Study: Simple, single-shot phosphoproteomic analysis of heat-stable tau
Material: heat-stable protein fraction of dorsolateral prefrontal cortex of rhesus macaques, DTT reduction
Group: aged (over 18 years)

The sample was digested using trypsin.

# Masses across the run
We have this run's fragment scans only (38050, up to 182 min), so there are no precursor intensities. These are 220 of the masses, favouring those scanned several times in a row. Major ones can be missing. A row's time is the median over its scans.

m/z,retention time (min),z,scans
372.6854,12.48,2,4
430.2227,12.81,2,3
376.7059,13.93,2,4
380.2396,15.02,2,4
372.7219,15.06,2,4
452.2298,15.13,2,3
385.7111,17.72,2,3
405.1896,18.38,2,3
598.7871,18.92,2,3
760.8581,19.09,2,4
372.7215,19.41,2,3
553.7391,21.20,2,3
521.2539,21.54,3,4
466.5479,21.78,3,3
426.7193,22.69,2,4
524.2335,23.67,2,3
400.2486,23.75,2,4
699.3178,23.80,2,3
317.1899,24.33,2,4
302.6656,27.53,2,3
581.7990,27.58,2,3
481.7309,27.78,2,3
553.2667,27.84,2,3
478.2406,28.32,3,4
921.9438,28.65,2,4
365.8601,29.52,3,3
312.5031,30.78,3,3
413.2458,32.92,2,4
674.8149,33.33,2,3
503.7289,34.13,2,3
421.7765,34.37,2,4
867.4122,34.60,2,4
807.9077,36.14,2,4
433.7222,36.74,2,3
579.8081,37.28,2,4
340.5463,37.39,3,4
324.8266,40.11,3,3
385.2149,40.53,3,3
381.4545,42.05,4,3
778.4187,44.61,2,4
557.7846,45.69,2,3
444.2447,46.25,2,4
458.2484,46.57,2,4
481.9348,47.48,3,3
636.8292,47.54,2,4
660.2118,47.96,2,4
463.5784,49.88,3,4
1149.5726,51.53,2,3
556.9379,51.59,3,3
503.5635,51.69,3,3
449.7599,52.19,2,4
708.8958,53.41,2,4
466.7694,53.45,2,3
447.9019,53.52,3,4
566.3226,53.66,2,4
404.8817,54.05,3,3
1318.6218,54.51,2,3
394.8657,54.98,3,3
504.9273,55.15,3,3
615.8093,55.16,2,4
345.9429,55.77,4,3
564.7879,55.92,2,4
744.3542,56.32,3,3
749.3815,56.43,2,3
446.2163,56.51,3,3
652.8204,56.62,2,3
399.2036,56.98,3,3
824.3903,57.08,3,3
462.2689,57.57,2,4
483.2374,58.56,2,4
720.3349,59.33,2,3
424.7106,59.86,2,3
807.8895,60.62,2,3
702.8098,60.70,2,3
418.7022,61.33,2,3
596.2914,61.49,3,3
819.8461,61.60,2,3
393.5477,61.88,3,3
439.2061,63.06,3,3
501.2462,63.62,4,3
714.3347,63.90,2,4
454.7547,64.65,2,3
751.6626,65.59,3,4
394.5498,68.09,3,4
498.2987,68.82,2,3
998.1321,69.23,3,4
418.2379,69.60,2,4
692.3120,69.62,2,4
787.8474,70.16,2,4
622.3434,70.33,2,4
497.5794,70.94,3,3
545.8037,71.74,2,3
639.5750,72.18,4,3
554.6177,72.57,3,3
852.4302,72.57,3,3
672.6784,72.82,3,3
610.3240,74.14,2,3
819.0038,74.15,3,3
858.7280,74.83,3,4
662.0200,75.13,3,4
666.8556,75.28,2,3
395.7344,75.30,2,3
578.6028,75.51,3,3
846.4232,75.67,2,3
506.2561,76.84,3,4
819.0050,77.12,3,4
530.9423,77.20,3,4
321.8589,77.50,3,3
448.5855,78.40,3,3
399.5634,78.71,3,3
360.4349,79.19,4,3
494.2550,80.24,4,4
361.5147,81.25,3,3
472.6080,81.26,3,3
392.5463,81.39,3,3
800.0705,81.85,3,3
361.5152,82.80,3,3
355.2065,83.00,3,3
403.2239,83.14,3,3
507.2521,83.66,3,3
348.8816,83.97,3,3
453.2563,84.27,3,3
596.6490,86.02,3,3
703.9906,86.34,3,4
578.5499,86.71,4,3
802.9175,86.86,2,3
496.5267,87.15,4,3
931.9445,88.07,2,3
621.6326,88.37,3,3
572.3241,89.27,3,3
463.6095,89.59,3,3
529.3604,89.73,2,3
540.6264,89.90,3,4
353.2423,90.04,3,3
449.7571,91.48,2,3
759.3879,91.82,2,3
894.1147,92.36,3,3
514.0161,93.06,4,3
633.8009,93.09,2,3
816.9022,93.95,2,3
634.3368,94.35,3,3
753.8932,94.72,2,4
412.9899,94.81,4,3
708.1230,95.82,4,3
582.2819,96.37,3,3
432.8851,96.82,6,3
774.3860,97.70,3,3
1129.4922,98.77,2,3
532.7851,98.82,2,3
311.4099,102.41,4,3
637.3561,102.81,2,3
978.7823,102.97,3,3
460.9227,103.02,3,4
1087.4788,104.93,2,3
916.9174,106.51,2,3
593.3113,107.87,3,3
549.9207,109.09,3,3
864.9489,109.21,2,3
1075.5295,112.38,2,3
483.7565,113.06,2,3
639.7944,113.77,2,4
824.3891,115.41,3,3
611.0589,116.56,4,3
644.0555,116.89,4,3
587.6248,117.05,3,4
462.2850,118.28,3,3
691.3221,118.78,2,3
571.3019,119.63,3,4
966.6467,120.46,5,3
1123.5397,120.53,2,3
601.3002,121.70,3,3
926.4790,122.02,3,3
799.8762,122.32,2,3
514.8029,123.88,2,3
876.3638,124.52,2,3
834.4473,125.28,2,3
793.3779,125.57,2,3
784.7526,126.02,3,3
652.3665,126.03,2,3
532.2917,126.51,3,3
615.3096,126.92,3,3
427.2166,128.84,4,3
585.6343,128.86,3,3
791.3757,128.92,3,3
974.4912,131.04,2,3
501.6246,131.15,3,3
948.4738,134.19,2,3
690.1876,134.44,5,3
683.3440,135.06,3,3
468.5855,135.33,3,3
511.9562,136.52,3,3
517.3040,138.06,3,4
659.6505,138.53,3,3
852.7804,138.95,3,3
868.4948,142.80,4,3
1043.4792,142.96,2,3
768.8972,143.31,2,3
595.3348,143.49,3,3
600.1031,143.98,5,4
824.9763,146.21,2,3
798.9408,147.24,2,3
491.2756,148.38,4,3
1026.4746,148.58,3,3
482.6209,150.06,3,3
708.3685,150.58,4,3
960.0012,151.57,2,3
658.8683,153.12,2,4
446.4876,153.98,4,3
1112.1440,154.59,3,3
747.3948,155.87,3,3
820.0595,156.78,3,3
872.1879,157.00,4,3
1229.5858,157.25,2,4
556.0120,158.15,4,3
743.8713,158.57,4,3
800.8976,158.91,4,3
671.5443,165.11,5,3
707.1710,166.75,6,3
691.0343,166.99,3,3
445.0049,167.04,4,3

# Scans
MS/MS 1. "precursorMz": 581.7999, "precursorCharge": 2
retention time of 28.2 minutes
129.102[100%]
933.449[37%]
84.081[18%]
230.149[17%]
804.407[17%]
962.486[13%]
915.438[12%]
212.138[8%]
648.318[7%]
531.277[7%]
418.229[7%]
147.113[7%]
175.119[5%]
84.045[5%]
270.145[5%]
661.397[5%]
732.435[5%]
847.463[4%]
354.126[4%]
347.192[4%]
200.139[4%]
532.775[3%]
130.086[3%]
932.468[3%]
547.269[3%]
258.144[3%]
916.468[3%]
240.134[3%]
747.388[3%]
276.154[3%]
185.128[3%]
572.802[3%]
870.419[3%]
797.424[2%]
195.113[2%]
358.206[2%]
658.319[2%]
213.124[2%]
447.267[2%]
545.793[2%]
Best candidate: TKQ(deam)GVTEAAEK, 0.95
Identified fragments:
| m/z | ion |
|---|---|
| 84.05 | imm E-H2O |
| 84.08 | imm K-NH3 |
| 129.10 | y(1)-H2O |
| 130.09 | y(1)-NH3 |
| 147.11 | y(1) |
| 212.14 | b(2)-H2O |
| 213.12 | b(2)-NH3 |
| 230.15 | b(2) |
| 258.14 | b(5)++ |
| 276.15 | y(2) |
| 347.19 | y(3) |
| 418.23 | y(4) |
| 531.28 | y(10)++ |
| 547.27 | y(5) |
| 648.32 | y(6) |
| 747.39 | y(7) |
| 804.41 | y(8) |
| 870.42 | b(9)-NH3 |
| 915.44 | y(9)-H2O |
| 933.45 | y(9) |

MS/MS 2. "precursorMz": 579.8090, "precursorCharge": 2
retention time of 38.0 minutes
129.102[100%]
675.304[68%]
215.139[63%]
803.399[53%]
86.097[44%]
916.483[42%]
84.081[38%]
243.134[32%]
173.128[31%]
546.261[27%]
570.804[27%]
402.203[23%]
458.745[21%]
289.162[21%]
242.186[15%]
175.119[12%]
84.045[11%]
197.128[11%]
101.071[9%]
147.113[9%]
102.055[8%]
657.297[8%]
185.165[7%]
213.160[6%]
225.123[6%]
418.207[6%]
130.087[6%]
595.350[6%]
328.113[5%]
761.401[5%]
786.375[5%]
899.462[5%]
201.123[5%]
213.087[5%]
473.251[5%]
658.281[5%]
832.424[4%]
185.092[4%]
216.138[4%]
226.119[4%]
Best candidate: EILKEQENR, 0.99
Identified fragments:
| m/z | ion |
|---|---|
| 84.05 | imm E-H2O |
| 84.08 | imm K-NH3 |
| 86.10 | imm L/I |
| 101.07 | imm Q |
| 102.06 | a(1) |
| 175.12 | y(1) |
| 215.14 | a(2) |
| 225.12 | b(2)-H2O |
| 242.19 | internal LK |
| 243.13 | b(2) |
| 289.16 | y(2) |
| 402.20 | y(6)++ |
| 418.21 | y(3) |
| 458.75 | y(7)++ |
| 546.26 | y(4) |
| 570.80 | parent-H2O++ |
| 595.35 | b(5)-H2O |
| 657.30 | y(5)-H2O |
| 658.28 | y(5)-NH3 |
| 675.30 | y(5) |
| 786.38 | y(6)-NH3 |
| 803.40 | y(6) |
| 899.46 | y(7)-NH3 |
| 916.48 | y(7) |

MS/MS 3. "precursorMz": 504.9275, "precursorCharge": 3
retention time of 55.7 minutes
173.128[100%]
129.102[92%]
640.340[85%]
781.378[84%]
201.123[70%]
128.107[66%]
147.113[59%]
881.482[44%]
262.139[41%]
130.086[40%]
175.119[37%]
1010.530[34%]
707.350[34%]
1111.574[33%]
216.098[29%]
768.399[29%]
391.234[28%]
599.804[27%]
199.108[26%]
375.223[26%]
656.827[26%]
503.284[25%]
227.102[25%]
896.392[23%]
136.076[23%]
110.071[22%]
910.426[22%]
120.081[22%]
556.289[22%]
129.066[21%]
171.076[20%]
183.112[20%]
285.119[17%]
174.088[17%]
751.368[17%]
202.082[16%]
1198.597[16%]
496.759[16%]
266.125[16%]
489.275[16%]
Best candidate: VTNSTELQHQLDK, 0.99
Identified fragments:
| m/z | ion |
|---|---|
| 110.07 | imm H |
| 129.10 | y(1)-H2O |
| 130.09 | y(1)-NH3 |
| 147.11 | y(1) |
| 173.13 | a(2) |
| 174.09 | internal NS-CO |
| 183.11 | b(2)-H2O |
| 201.12 | b(2) |
| 202.08 | internal NS |
| 216.10 | internal TN |
| 262.14 | y(2) |
| 266.13 | internal QH |
| 375.22 | y(3) |
| 496.76 | y(8)-H2O++ |
| 503.28 | y(4) |
| 556.29 | y(9)++ |
| 599.80 | y(10)++ |
| 640.34 | y(5) |
| 656.83 | y(11)++ |
| 707.35 | y(12)++ |
| 751.37 | y(6)-NH3 |
| 768.40 | y(6) |
| 881.48 | y(7) |
| 1010.53 | y(8) |
| 1111.57 | y(9) |
| 1198.60 | y(10) |

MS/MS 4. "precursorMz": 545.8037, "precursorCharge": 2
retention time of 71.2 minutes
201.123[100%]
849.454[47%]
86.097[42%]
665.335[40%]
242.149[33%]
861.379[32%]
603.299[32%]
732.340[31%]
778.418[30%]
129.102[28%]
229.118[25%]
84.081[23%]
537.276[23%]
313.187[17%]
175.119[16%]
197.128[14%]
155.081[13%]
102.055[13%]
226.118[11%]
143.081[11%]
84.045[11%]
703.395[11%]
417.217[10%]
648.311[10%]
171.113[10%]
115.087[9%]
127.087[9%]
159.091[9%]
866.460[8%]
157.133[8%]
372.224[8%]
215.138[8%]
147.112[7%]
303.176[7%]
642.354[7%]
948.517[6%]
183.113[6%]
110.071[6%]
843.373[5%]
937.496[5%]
Best candidate: AAVAIQSQFR, 0.99
Identified fragments:
| m/z | ion |
|---|---|
| 84.05 | imm Q-NH3 |
| 86.10 | imm L/I |
| 115.09 | a(2) |
| 143.08 | b(2) |
| 175.12 | y(1) |
| 242.15 | b(3) |
| 313.19 | b(4) |
| 537.28 | y(4) |
| 648.31 | y(5)-NH3 |
| 665.34 | y(5) |
| 778.42 | y(6) |
| 849.45 | y(7) |
| 948.52 | y(8) |
Likely also present: DLEEWNQR/2 at m/z 545.25, with b(2) 229.12, y(2) 303.18, y(3) 417.22, y(4) 603.30, y(5) 732.34, y(6) 861.38

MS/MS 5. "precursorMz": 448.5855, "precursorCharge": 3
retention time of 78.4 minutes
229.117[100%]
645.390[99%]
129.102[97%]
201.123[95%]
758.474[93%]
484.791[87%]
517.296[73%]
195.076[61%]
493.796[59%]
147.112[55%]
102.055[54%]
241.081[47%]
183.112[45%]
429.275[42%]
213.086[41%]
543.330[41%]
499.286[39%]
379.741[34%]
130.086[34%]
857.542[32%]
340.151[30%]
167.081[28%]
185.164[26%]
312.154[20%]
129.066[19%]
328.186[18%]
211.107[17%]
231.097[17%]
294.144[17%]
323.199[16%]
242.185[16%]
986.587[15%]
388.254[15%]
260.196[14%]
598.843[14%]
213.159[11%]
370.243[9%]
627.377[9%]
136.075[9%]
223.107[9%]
Best candidate: EEVEVLKEQIK, 0.99
Identified fragments:
| m/z | ion |
|---|---|
| 102.06 | a(1) |
| 129.10 | y(1)-H2O |
| 130.09 | y(1)-NH3 |
| 147.11 | y(1) |
| 185.16 | internal VL-CO |
| 201.12 | internal EV-CO |
| 211.11 | internal EV-H2O |
| 213.16 | internal VL |
| 229.12 | internal EV |
| 231.10 | a(2) |
| 241.08 | b(2)-H2O |
| 242.19 | y(2)-H2O |
| 260.20 | y(2) |
| 323.20 | y(5)++ |
| 328.19 | internal VEV |
| 340.15 | b(3)-H2O |
| 370.24 | y(3)-H2O |
| 379.74 | y(6)++ |
| 388.25 | y(3) |
| 429.28 | y(7)++ |
| 484.79 | y(8)-H2O++ |
| 493.80 | y(8)++ |
| 499.29 | y(4)-H2O |
| 517.30 | y(4) |
| 543.33 | y(9)++ |
| 598.84 | y(10)-H2O++ |
| 627.38 | y(5)-H2O |
| 645.39 | y(5) |
| 758.47 | y(6) |
| 857.54 | y(7) |
| 986.59 | y(8) |

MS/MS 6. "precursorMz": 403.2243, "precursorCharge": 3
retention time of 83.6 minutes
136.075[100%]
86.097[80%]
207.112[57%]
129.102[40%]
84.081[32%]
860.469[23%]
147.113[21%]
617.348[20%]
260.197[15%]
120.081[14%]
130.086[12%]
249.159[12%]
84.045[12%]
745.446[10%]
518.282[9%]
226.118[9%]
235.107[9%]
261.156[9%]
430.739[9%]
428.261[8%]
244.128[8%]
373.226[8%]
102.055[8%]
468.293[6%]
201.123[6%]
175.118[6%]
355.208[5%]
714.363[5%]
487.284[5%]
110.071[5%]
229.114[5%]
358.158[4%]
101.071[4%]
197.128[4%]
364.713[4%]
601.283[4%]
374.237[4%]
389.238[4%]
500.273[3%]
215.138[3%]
Best candidate: AYIDKVEELK, 0.99
Identified fragments:
| m/z | ion |
|---|---|
| 84.05 | imm E-H2O |
| 84.08 | imm K-NH3 |
| 86.10 | imm L/I |
| 102.06 | imm E |
| 129.10 | y(1)-H2O |
| 130.09 | y(1)-NH3 |
| 136.08 | imm Y |
| 147.11 | y(1) |
| 207.11 | a(2) |
| 235.11 | b(2) |
| 244.13 | internal DK |
| 260.20 | y(2) |
| 358.16 | internal VEE |
| 364.71 | y(6)-NH3++ |
| 373.23 | y(6)++ |
| 389.24 | y(3) |
| 430.74 | y(7)++ |
| 487.28 | y(8)++ |
| 500.27 | y(4)-H2O |
| 518.28 | y(4) |
| 617.35 | y(5) |
| 745.45 | y(6) |
| 860.47 | y(7) |

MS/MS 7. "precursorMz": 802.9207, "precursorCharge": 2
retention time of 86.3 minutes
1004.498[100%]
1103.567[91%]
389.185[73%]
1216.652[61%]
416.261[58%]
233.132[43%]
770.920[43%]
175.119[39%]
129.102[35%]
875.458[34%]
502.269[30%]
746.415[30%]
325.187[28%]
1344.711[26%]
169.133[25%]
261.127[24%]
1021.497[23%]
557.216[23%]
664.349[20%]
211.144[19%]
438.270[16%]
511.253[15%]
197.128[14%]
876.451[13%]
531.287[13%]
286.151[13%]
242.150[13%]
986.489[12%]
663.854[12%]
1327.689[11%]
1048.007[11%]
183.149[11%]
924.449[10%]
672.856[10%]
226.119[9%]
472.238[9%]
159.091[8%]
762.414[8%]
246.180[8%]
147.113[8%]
Best candidate: M(ox)LQLVEESKDAGIR, 0.99
Identified fragments:
| m/z | ion |
|---|---|
| 175.12 | y(1) |
| 197.13 | b(2)-CH4SO |
| 233.13 | a(2) |
| 242.15 | internal LQ |
| 261.13 | b(2) |
| 325.19 | b(3)-CH4SO |
| 389.19 | b(3) |
| 416.26 | y(4) |
| 438.27 | b(4)-CH4SO |
| 502.27 | b(4) |
| 531.29 | y(5) |
| 663.85 | y(12)-H2O++ |
| 664.35 | y(12)-NH3++ |
| 672.86 | y(12)++ |
| 746.42 | y(7) |
| 770.92 | parent-CH4SO++ |
| 875.46 | y(8) |
| 986.49 | y(9)-H2O |
| 1004.50 | y(9) |
| 1103.57 | y(10) |
| 1216.65 | y(11) |
| 1327.69 | y(12)-NH3 |
| 1344.71 | y(12) |

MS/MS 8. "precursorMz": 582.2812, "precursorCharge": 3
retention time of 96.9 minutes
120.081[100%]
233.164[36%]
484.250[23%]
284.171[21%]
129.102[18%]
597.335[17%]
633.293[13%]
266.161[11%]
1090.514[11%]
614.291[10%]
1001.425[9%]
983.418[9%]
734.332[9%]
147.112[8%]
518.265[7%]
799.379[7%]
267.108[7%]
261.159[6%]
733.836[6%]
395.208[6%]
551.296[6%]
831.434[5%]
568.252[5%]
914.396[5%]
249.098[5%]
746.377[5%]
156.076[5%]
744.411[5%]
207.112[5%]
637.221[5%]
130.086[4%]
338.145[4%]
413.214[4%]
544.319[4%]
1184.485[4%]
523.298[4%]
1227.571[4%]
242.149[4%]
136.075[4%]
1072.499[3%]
Best candidate: FLQEHGSDSFLAEHK, 0.99
Identified fragments:
| m/z | ion |
|---|---|
| 120.08 | imm F |
| 129.10 | y(1)-H2O |
| 130.09 | y(1)-NH3 |
| 147.11 | y(1) |
| 207.11 | y(3)++ |
| 233.16 | a(2) |
| 242.15 | internal LQ |
| 249.10 | internal EH-H2O |
| 261.16 | b(2) |
| 266.16 | y(2)-H2O |
| 267.11 | internal EH |
| 284.17 | y(2) |
| 338.15 | internal AEH |
| 395.21 | y(3)-H2O |
| 413.21 | y(3) |
| 484.25 | y(4) |
| 518.27 | b(4) |
| 597.34 | y(5) |
| 614.29 | y(11)++ |
| 733.84 | y(13)-H2O++ |
| 734.33 | y(13)-NH3++ |
| 744.41 | y(6) |
| 799.38 | b(7) |
| 831.43 | y(7) |
| 914.40 | b(8) |
| 983.42 | b(9)-H2O |
| 1001.43 | b(9) |
| 1072.50 | y(10)-H2O |
| 1090.51 | y(10) |
| 1227.57 | y(11) |

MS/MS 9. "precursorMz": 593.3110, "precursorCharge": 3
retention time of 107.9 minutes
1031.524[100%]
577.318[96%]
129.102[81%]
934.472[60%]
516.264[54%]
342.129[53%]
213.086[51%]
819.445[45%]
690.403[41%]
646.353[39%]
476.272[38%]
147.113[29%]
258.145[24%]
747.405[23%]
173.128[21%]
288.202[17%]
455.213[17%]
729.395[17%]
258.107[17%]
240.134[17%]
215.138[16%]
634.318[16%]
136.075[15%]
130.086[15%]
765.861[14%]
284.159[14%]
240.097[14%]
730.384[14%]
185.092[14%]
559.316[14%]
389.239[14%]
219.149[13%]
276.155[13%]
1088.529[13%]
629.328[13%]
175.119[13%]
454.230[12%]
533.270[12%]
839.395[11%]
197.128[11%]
Best candidate: FKEQLTPDEITSLEK, 0.99
Identified fragments:
| m/z | ion |
|---|---|
| 129.10 | y(1)-H2O |
| 130.09 | y(1)-NH3 |
| 147.11 | y(1) |
| 185.09 | internal PD-CO |
| 197.13 | internal LT-H2O |
| 213.09 | internal PD |
| 215.14 | internal LT |
| 240.10 | internal EQ-H2O |
| 258.11 | internal EQ |
| 258.15 | y(2)-H2O |
| 276.16 | y(2) |
| 342.13 | internal PDE |
| 389.24 | y(3) |
| 455.21 | internal PDEI |
| 476.27 | y(4) |
| 516.26 | y(9)++ |
| 533.27 | b(4) |
| 577.32 | y(5) |
| 629.33 | b(5)-NH3 |
| 646.35 | b(5) |
| 690.40 | y(6) |
| 729.40 | b(6)-H2O |
| 747.41 | b(6) |
| 819.45 | y(7) |
| 934.47 | y(8) |
| 1031.52 | y(9) |
| 1088.53 | b(9) |

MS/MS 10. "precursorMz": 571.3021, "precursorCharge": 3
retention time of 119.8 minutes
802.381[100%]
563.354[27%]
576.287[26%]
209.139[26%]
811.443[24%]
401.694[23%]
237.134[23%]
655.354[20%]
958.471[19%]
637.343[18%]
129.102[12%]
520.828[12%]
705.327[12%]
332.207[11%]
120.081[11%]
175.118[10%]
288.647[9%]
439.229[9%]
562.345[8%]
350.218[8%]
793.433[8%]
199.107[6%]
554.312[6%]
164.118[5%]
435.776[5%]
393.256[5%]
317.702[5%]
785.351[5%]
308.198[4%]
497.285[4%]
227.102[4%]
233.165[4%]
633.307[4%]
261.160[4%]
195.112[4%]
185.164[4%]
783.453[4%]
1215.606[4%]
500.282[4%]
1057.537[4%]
Best candidate: HVLFGTVGVPEHTYR, 0.99
Identified fragments:
| m/z | ion |
|---|---|
| 120.08 | imm F |
| 175.12 | y(1) |
| 199.11 | internal PE-CO |
| 209.14 | a(2) |
| 227.10 | internal PE |
| 233.17 | internal LF-CO |
| 237.13 | b(2) |
| 261.16 | internal LF |
| 288.65 | y(4)++ |
| 332.21 | b(3)-H2O |
| 350.22 | b(3) |
| 401.69 | y(6)++ |
| 439.23 | y(3) |
| 497.29 | b(4) |
| 554.31 | b(5) |
| 576.29 | y(4) |
| 655.35 | b(6) |
| 705.33 | y(5) |
| 783.45 | a(8) |
| 785.35 | y(6)-NH3 |
| 793.43 | b(8)-H2O |
| 802.38 | y(6) |
| 811.44 | b(8) |
| 958.47 | y(8) |
| 1057.54 | y(9) |
| 1215.61 | y(11) |

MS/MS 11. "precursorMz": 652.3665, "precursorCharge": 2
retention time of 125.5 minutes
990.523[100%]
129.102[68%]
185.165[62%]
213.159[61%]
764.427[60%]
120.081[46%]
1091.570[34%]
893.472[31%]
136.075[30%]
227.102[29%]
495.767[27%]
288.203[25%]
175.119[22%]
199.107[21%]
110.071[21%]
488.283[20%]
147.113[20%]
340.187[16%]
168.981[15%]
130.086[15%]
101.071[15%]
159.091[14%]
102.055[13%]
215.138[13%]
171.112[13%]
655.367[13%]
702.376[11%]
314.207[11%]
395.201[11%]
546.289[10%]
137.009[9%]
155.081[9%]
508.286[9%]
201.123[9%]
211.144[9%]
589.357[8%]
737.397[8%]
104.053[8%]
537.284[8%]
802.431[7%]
Best candidate: VLTPELYAELR, 0.99
Identified fragments:
| m/z | ion |
|---|---|
| 102.06 | imm E |
| 136.08 | imm Y |
| 171.11 | internal TP-CO |
| 175.12 | y(1) |
| 185.17 | a(2) |
| 199.11 | internal TP |
| 213.16 | b(2) |
| 215.14 | internal LT |
| 227.10 | internal PE |
| 288.20 | y(2) |
| 314.21 | b(3) |
| 340.19 | internal PEL |
| 488.28 | y(4) |
| 495.77 | y(8)++ |
| 537.28 | y(9)-H2O++ |
| 546.29 | y(9)++ |
| 764.43 | y(6) |
| 893.47 | y(7) |
| 990.52 | y(8) |
| 1091.57 | y(9) |

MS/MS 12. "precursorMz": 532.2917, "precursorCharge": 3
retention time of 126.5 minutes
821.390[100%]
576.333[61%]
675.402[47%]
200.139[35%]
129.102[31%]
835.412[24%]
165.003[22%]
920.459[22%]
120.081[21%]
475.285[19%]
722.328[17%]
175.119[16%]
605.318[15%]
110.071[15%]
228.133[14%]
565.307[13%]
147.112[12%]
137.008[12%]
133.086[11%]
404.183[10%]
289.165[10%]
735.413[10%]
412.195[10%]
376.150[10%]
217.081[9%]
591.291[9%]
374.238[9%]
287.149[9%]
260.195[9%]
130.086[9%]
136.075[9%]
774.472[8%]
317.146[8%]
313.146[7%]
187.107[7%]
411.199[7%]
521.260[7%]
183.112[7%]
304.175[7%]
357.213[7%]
Best candidate: FRGPFTDVVTTNLK, 0.99
Identified fragments:
| m/z | ion |
|---|---|
| 120.08 | imm F |
| 129.10 | y(1)-H2O |
| 130.09 | y(1)-NH3 |
| 147.11 | y(1) |
| 200.14 | internal NL-CO |
| 217.08 | internal TD |
| 228.13 | internal NL |
| 260.20 | y(2) |
| 287.15 | b(2)-NH3 |
| 304.18 | b(2) |
| 317.15 | internal TTN |
| 357.21 | y(3)-NH3 |
| 374.24 | y(3) |
| 411.20 | b(7)++ |
| 475.29 | y(4) |
| 576.33 | y(5) |
| 605.32 | b(5) |
| 675.40 | y(6) |
| 774.47 | y(7) |
| 821.39 | b(7) |
| 920.46 | b(8) |

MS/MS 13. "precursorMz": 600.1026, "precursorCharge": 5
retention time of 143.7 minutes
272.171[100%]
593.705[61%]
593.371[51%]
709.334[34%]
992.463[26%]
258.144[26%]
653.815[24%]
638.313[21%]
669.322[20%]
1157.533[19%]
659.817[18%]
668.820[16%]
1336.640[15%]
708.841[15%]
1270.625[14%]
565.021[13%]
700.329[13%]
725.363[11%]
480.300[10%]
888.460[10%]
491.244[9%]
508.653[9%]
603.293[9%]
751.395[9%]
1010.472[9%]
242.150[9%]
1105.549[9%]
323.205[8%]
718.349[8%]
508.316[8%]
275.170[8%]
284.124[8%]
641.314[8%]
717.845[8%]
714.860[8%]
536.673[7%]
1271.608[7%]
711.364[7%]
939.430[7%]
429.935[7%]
Best candidate: ESKPPKPADEEAGIIQTSTEHIFSEQK, 0.90
Identified fragments:
| m/z | ion |
|---|---|
| 242.15 | internal AGI |
| 258.14 | y(2)-NH3 |
| 275.17 | y(2) |
| 284.12 | internal PAD |
| 323.21 | internal KPP |
| 491.24 | y(4) |
| 603.29 | y(10)++ |
| 638.31 | y(5) |
| 653.82 | y(11)++ |
| 659.82 | b(13)-H2O++ |
| 668.82 | b(13)++ |
| 669.32 | b(13)++ M+1 |
| 708.84 | y(12)-H2O++ |
| 709.33 | y(12)-NH3++ |
| 717.85 | y(12)++ |
| 718.35 | y(12)++ M+1 |
| 725.36 | b(14)++ |
| 751.40 | y(6) |
| 888.46 | y(7) |
| 1336.64 | b(13) |

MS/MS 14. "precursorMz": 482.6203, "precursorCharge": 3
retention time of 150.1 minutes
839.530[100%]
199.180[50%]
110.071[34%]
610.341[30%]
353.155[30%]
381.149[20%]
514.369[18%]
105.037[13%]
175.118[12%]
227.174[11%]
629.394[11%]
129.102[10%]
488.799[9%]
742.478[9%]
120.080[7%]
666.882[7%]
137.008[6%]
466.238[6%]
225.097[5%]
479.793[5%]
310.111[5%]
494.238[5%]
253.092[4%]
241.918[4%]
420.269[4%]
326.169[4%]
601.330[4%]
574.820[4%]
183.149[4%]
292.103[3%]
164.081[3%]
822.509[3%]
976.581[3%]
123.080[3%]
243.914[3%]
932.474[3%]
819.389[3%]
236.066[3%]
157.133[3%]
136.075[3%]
Best candidate: LLAGDHPIDLLLR, 0.99
Identified fragments:
| m/z | ion |
|---|---|
| 110.07 | imm H |
| 175.12 | y(1) |
| 199.18 | a(2) |
| 225.10 | internal DH-CO |
| 227.17 | b(2) |
| 253.09 | internal DH |
| 310.11 | internal GDH |
| 326.17 | internal PID |
| 381.15 | internal AGDH |
| 420.27 | y(7)++ |
| 479.79 | y(8)-H2O++ |
| 488.80 | y(8)++ |
| 514.37 | y(4) |
| 574.82 | y(10)++ |
| 601.33 | y(11)-H2O++ |
| 610.34 | y(11)++ |
| 629.39 | y(5) |
| 666.88 | y(12)++ |
| 742.48 | y(6) |
| 822.51 | y(7)-NH3 |
| 839.53 | y(7) |
| 932.47 | b(9) |
| 976.58 | y(8) |

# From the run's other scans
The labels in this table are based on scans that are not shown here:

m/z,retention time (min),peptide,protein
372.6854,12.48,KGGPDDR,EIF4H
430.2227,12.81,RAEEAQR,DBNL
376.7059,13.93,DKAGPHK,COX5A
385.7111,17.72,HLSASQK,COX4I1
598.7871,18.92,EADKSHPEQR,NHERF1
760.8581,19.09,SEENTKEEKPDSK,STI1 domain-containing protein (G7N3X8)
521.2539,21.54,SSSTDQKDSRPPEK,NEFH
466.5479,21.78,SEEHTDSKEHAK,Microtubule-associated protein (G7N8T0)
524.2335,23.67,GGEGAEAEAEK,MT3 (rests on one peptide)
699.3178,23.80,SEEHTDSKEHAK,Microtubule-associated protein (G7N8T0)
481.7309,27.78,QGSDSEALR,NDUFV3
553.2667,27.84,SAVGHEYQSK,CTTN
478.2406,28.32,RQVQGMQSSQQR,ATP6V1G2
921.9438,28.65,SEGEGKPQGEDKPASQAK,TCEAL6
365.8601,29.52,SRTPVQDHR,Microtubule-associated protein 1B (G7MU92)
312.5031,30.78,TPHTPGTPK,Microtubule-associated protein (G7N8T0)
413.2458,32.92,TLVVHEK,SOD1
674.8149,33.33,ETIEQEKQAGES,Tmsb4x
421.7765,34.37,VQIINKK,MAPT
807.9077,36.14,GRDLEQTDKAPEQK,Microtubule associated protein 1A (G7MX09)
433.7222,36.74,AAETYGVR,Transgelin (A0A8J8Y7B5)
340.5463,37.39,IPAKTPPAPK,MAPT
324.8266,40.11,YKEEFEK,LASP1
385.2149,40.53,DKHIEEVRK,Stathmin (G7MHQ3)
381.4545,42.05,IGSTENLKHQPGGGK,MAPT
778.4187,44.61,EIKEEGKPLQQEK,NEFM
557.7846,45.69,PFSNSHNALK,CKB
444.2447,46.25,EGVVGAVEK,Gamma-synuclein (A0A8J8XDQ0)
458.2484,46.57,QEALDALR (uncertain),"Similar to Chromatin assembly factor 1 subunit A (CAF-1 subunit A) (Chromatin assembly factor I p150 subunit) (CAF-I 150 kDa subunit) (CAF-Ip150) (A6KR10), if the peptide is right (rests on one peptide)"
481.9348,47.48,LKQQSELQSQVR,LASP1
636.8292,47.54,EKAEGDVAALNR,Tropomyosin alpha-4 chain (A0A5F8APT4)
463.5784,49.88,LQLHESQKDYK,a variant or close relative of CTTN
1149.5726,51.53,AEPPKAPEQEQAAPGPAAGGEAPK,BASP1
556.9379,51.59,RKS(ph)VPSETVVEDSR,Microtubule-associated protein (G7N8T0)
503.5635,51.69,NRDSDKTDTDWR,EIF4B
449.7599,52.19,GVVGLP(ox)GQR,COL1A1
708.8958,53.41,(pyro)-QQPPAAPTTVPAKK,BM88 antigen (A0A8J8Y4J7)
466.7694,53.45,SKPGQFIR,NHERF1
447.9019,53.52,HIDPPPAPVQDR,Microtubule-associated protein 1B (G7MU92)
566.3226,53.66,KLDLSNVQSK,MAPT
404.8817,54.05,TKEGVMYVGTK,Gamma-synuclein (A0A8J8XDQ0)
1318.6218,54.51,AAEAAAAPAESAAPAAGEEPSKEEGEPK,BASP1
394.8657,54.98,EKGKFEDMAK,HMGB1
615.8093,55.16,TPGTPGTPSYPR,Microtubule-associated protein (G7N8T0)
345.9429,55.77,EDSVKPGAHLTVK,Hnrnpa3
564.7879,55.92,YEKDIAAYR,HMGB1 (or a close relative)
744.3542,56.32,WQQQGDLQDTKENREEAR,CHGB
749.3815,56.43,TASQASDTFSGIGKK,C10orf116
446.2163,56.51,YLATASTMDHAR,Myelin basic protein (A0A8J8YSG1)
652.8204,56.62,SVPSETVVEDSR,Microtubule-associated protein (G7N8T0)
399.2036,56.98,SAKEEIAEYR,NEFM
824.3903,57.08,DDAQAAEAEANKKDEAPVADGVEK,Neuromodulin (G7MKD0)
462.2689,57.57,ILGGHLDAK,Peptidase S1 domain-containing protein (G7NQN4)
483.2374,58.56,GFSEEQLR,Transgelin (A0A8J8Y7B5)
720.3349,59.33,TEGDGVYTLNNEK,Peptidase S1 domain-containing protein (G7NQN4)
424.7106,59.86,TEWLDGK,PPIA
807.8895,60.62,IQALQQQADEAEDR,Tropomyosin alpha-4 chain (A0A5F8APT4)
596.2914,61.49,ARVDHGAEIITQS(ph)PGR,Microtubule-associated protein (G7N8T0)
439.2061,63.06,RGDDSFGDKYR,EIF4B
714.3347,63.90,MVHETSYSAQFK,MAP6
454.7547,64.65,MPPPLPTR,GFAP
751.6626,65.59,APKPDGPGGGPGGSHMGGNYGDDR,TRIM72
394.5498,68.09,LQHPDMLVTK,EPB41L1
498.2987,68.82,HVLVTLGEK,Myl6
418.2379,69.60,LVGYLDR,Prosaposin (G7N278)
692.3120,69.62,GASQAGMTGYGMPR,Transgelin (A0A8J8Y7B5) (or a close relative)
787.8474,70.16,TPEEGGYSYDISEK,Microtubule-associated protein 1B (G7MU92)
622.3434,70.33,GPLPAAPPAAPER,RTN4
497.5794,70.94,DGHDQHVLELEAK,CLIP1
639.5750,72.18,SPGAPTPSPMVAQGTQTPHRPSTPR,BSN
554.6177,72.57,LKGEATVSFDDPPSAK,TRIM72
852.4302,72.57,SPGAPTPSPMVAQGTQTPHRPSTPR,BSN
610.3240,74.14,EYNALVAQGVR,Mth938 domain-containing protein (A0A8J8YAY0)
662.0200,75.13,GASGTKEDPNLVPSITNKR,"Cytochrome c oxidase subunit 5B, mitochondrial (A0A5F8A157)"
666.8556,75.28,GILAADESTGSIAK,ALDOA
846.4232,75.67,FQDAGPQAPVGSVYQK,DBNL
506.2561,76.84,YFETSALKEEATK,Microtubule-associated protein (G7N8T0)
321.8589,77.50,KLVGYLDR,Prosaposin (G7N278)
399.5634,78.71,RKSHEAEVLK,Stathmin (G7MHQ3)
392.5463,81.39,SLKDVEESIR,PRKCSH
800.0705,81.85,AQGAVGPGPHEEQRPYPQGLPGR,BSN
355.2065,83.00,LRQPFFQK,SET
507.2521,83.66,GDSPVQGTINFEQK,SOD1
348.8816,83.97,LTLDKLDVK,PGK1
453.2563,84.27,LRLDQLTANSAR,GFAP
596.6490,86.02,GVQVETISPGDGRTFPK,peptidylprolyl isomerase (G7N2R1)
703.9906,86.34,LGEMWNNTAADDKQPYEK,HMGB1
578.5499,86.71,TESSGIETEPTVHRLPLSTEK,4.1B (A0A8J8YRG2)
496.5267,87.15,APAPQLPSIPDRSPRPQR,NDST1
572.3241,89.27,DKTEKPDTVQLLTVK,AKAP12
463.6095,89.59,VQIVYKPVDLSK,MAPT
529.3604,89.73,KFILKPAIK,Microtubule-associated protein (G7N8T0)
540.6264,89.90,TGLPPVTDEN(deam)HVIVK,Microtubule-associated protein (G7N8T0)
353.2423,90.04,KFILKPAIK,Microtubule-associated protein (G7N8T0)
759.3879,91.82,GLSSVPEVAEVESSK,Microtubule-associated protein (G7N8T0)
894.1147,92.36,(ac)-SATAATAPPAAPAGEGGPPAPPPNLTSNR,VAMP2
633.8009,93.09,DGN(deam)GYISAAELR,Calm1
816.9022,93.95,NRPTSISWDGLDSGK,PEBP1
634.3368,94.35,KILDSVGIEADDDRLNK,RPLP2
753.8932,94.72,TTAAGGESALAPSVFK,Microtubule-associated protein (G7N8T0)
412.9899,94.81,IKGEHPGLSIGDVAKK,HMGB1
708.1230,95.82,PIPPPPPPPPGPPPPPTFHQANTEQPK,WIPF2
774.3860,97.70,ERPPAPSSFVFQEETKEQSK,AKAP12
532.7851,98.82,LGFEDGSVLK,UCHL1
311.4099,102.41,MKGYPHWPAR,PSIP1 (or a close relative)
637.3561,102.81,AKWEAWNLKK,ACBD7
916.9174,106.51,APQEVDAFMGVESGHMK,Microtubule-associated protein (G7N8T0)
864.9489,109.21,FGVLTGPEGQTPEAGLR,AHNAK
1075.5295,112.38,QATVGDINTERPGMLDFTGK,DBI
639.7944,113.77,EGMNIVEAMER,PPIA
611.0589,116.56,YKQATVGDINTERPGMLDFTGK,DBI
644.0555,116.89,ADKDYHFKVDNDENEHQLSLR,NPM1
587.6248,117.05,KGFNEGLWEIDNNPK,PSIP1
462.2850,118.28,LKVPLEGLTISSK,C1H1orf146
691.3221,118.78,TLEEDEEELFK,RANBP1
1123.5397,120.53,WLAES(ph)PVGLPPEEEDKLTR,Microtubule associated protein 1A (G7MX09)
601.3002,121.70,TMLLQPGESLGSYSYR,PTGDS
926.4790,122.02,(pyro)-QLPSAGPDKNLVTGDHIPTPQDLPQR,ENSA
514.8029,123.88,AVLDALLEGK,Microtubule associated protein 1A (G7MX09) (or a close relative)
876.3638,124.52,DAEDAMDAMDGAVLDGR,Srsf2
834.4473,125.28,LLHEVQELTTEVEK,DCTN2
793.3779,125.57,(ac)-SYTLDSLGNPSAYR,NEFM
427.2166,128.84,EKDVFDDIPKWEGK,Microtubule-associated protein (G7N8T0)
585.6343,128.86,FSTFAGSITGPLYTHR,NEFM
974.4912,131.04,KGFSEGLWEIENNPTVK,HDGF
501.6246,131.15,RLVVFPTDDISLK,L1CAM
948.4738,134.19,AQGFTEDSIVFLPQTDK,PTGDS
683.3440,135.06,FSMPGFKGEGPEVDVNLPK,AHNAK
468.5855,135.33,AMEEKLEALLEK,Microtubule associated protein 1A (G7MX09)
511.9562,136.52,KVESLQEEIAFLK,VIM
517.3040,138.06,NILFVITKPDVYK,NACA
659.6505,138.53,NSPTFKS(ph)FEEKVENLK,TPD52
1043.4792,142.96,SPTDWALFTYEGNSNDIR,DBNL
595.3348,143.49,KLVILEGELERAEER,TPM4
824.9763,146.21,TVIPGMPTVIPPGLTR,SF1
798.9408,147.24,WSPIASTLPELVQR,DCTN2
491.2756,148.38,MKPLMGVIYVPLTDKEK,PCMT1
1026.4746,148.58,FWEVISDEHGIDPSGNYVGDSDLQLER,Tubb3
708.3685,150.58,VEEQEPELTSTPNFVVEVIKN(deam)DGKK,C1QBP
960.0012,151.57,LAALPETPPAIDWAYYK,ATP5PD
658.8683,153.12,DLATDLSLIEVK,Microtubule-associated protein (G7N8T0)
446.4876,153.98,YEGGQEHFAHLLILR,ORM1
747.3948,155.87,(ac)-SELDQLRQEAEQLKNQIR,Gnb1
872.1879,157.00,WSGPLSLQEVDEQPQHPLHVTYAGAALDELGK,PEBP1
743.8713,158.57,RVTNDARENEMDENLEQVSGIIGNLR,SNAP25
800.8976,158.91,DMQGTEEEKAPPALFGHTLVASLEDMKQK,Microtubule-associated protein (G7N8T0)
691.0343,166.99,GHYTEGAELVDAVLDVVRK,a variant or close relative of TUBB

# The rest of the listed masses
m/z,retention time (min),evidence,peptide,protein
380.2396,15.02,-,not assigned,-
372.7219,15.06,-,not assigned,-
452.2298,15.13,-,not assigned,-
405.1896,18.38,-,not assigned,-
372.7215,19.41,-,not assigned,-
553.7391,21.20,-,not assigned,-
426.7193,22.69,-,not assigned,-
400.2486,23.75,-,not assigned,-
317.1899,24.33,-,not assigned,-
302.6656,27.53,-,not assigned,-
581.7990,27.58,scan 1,TKQ(deam)GVTEAAEK,Beta-synuclein (A0A8J8Y699) (or a close relative)
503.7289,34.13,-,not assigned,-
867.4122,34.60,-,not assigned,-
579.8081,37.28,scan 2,EILKEQENR,PARK7
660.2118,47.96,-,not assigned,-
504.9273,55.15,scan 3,VTNSTELQHQLDK,EEA1
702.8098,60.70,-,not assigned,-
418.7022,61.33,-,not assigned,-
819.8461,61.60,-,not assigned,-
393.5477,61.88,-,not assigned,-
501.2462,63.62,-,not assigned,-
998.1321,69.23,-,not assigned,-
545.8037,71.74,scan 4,AAVAIQSQFR,PCP4
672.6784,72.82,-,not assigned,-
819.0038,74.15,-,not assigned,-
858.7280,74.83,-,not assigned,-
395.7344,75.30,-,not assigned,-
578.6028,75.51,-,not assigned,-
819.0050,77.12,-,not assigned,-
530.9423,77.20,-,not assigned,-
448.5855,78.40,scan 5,EEVEVLKEQIK,TSC22D1
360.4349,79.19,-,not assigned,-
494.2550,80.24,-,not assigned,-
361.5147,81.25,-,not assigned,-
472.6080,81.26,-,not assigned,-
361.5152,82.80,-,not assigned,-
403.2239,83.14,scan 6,AYIDKVEELK,DBI
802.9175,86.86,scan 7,M(ox)LQLVEESKDAGIR,SNAP25
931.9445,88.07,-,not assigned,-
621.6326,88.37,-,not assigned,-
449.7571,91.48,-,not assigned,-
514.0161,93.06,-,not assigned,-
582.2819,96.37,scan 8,FLQEHGSDSFLAEHK,FKBP3
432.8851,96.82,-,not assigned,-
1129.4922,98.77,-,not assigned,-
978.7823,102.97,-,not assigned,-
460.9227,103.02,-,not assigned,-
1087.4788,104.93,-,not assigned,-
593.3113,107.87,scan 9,FKEQLTPDEITSLEK,TFAM
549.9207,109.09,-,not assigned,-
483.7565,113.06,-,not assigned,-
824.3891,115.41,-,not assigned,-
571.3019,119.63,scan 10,HVLFGTVGVPEHTYR,Thy-1 membrane glycoprotein (A0A8J8Y396)
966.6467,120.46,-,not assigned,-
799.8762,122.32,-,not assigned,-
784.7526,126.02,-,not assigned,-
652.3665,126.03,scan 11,VLTPELYAELR,CKB
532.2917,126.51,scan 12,FRGPFTDVVTTNLK,VAPB
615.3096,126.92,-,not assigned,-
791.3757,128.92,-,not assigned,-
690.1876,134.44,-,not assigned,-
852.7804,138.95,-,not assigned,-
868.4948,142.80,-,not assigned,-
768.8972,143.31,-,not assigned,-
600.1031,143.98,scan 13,ESKPPKPADEEAGIIQTSTEHIFSEQK,Microtubule-associated protein (G7N8T0)
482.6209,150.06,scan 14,LLAGDHPIDLLLR,SPARCL1
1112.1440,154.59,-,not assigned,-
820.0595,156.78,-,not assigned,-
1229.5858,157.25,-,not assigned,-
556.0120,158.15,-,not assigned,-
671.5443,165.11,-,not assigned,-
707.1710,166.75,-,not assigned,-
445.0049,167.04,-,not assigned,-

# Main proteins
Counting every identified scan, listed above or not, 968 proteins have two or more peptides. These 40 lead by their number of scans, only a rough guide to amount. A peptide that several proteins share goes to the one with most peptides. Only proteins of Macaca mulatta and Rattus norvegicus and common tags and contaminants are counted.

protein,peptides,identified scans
"Microtubule-associated protein (EGK_04746, G7N8T0)",177,1186
"Microtubule associated protein 1A (EGK_17426, G7MX09)",122,488
"Synaptosomal-associated protein 25 (SNAP25, P60877)",46,474
"Bassoon presynaptic cytomatrix protein (BSN, F7G7A7)",148,457
"Calmodulin-1 (Calm1, P0DP29, Rattus norvegicus)",32,447
"Microtubule-associated protein tau (MAPT, P57786)",53,422
"Microtubule-associated protein 1B (EGK_16567, G7MU92)",102,376
"AHNAK nucleoprotein (AHNAK, F6S2X3)",180,365
"Stathmin (EGK_00403, G7MHQ3)",27,271
"Tropomyosin alpha-3 chain isoform 4 (TPM3, H9EN02)",45,262
"Beta-synuclein (EGK_17180, A0A8J8Y699)",23,255
"Neuromodulin (EGK_11312, G7MKD0)",27,250
"Neurofilament medium polypeptide (NEFM, F6XT64)",67,232
"Ankyrin 2 (ANK2, F7H4E8)",99,222
"Protein kinase C and casein kinase substrate in neurons protein 1 (PACSIN1, G7MRS0)",42,215
"Superoxide dismutase [Cu-Zn] (SOD1, Q8HXQ0)",14,175
"Glial fibrillary acidic protein (GFAP, I2CYJ9)",43,173
"Src substrate cortactin (CTTN, A0A1D5RDP4)",46,156
"N-deacetylase and N-sulfotransferase 1 (NDST1, F6PL92)",33,155
"Microtubule associated protein 6 (MAP6, A0A5F8AFI8)",56,149
"Stress-induced-phosphoprotein 1 (STIP1, H9FP55)",47,147
"Alpha-synuclein (SNCA, P61143)",8,137
"Microtubule-associated protein (MAP4, F7BEU8)",59,136
"Tubulin polymerization-promoting protein (TPPP, F6YD17)",23,132
"Brain abundant membrane attached signal protein 1 (BASP1, H9ERL9)",29,131
"Myelin basic protein (EGK_09789, A0A8J8YSG1)",21,130
"A-kinase anchor protein 12 isoform 1 (AKAP12, H9G276)",57,127
"Early endosome antigen 1 (EEA1, A0A5F7ZEM7)",68,126
"Gamma-synuclein (EGK_19662, A0A8J8XDQ0)",15,120
"High mobility group protein B1 (HMGB1, F6Y7C3)",17,118
"Peptidyl-prolyl cis-trans isomerase A (PPIA, P62940)",15,113
"Creatine kinase B-type (CKB, A0A1D5RHN0)",13,113
"Spectrin alpha chain, non-erythrocytic 1 (SPTAN1, H9EN73)",63,112
"10 kDa heat shock protein, mitochondrial (EGK_03243, A0A8J8Y758)",16,110
"Acyl-CoA-binding protein (DBI, A0A1D5QGH2)",16,108
"ATPase inhibitor, mitochondrial (ATP5IF1, F6ZXX7)",9,107
"Dematin (DMTN, I0FPW9)",27,106
"Complexin-1 (CPLX1, H9FP10)",11,104
"Far upstream element-binding protein 2 (KHSRP, F7G3Z1)",37,101
"Thymosin beta-4 (Tmsb4x, P62329, Rattus norvegicus)",9,101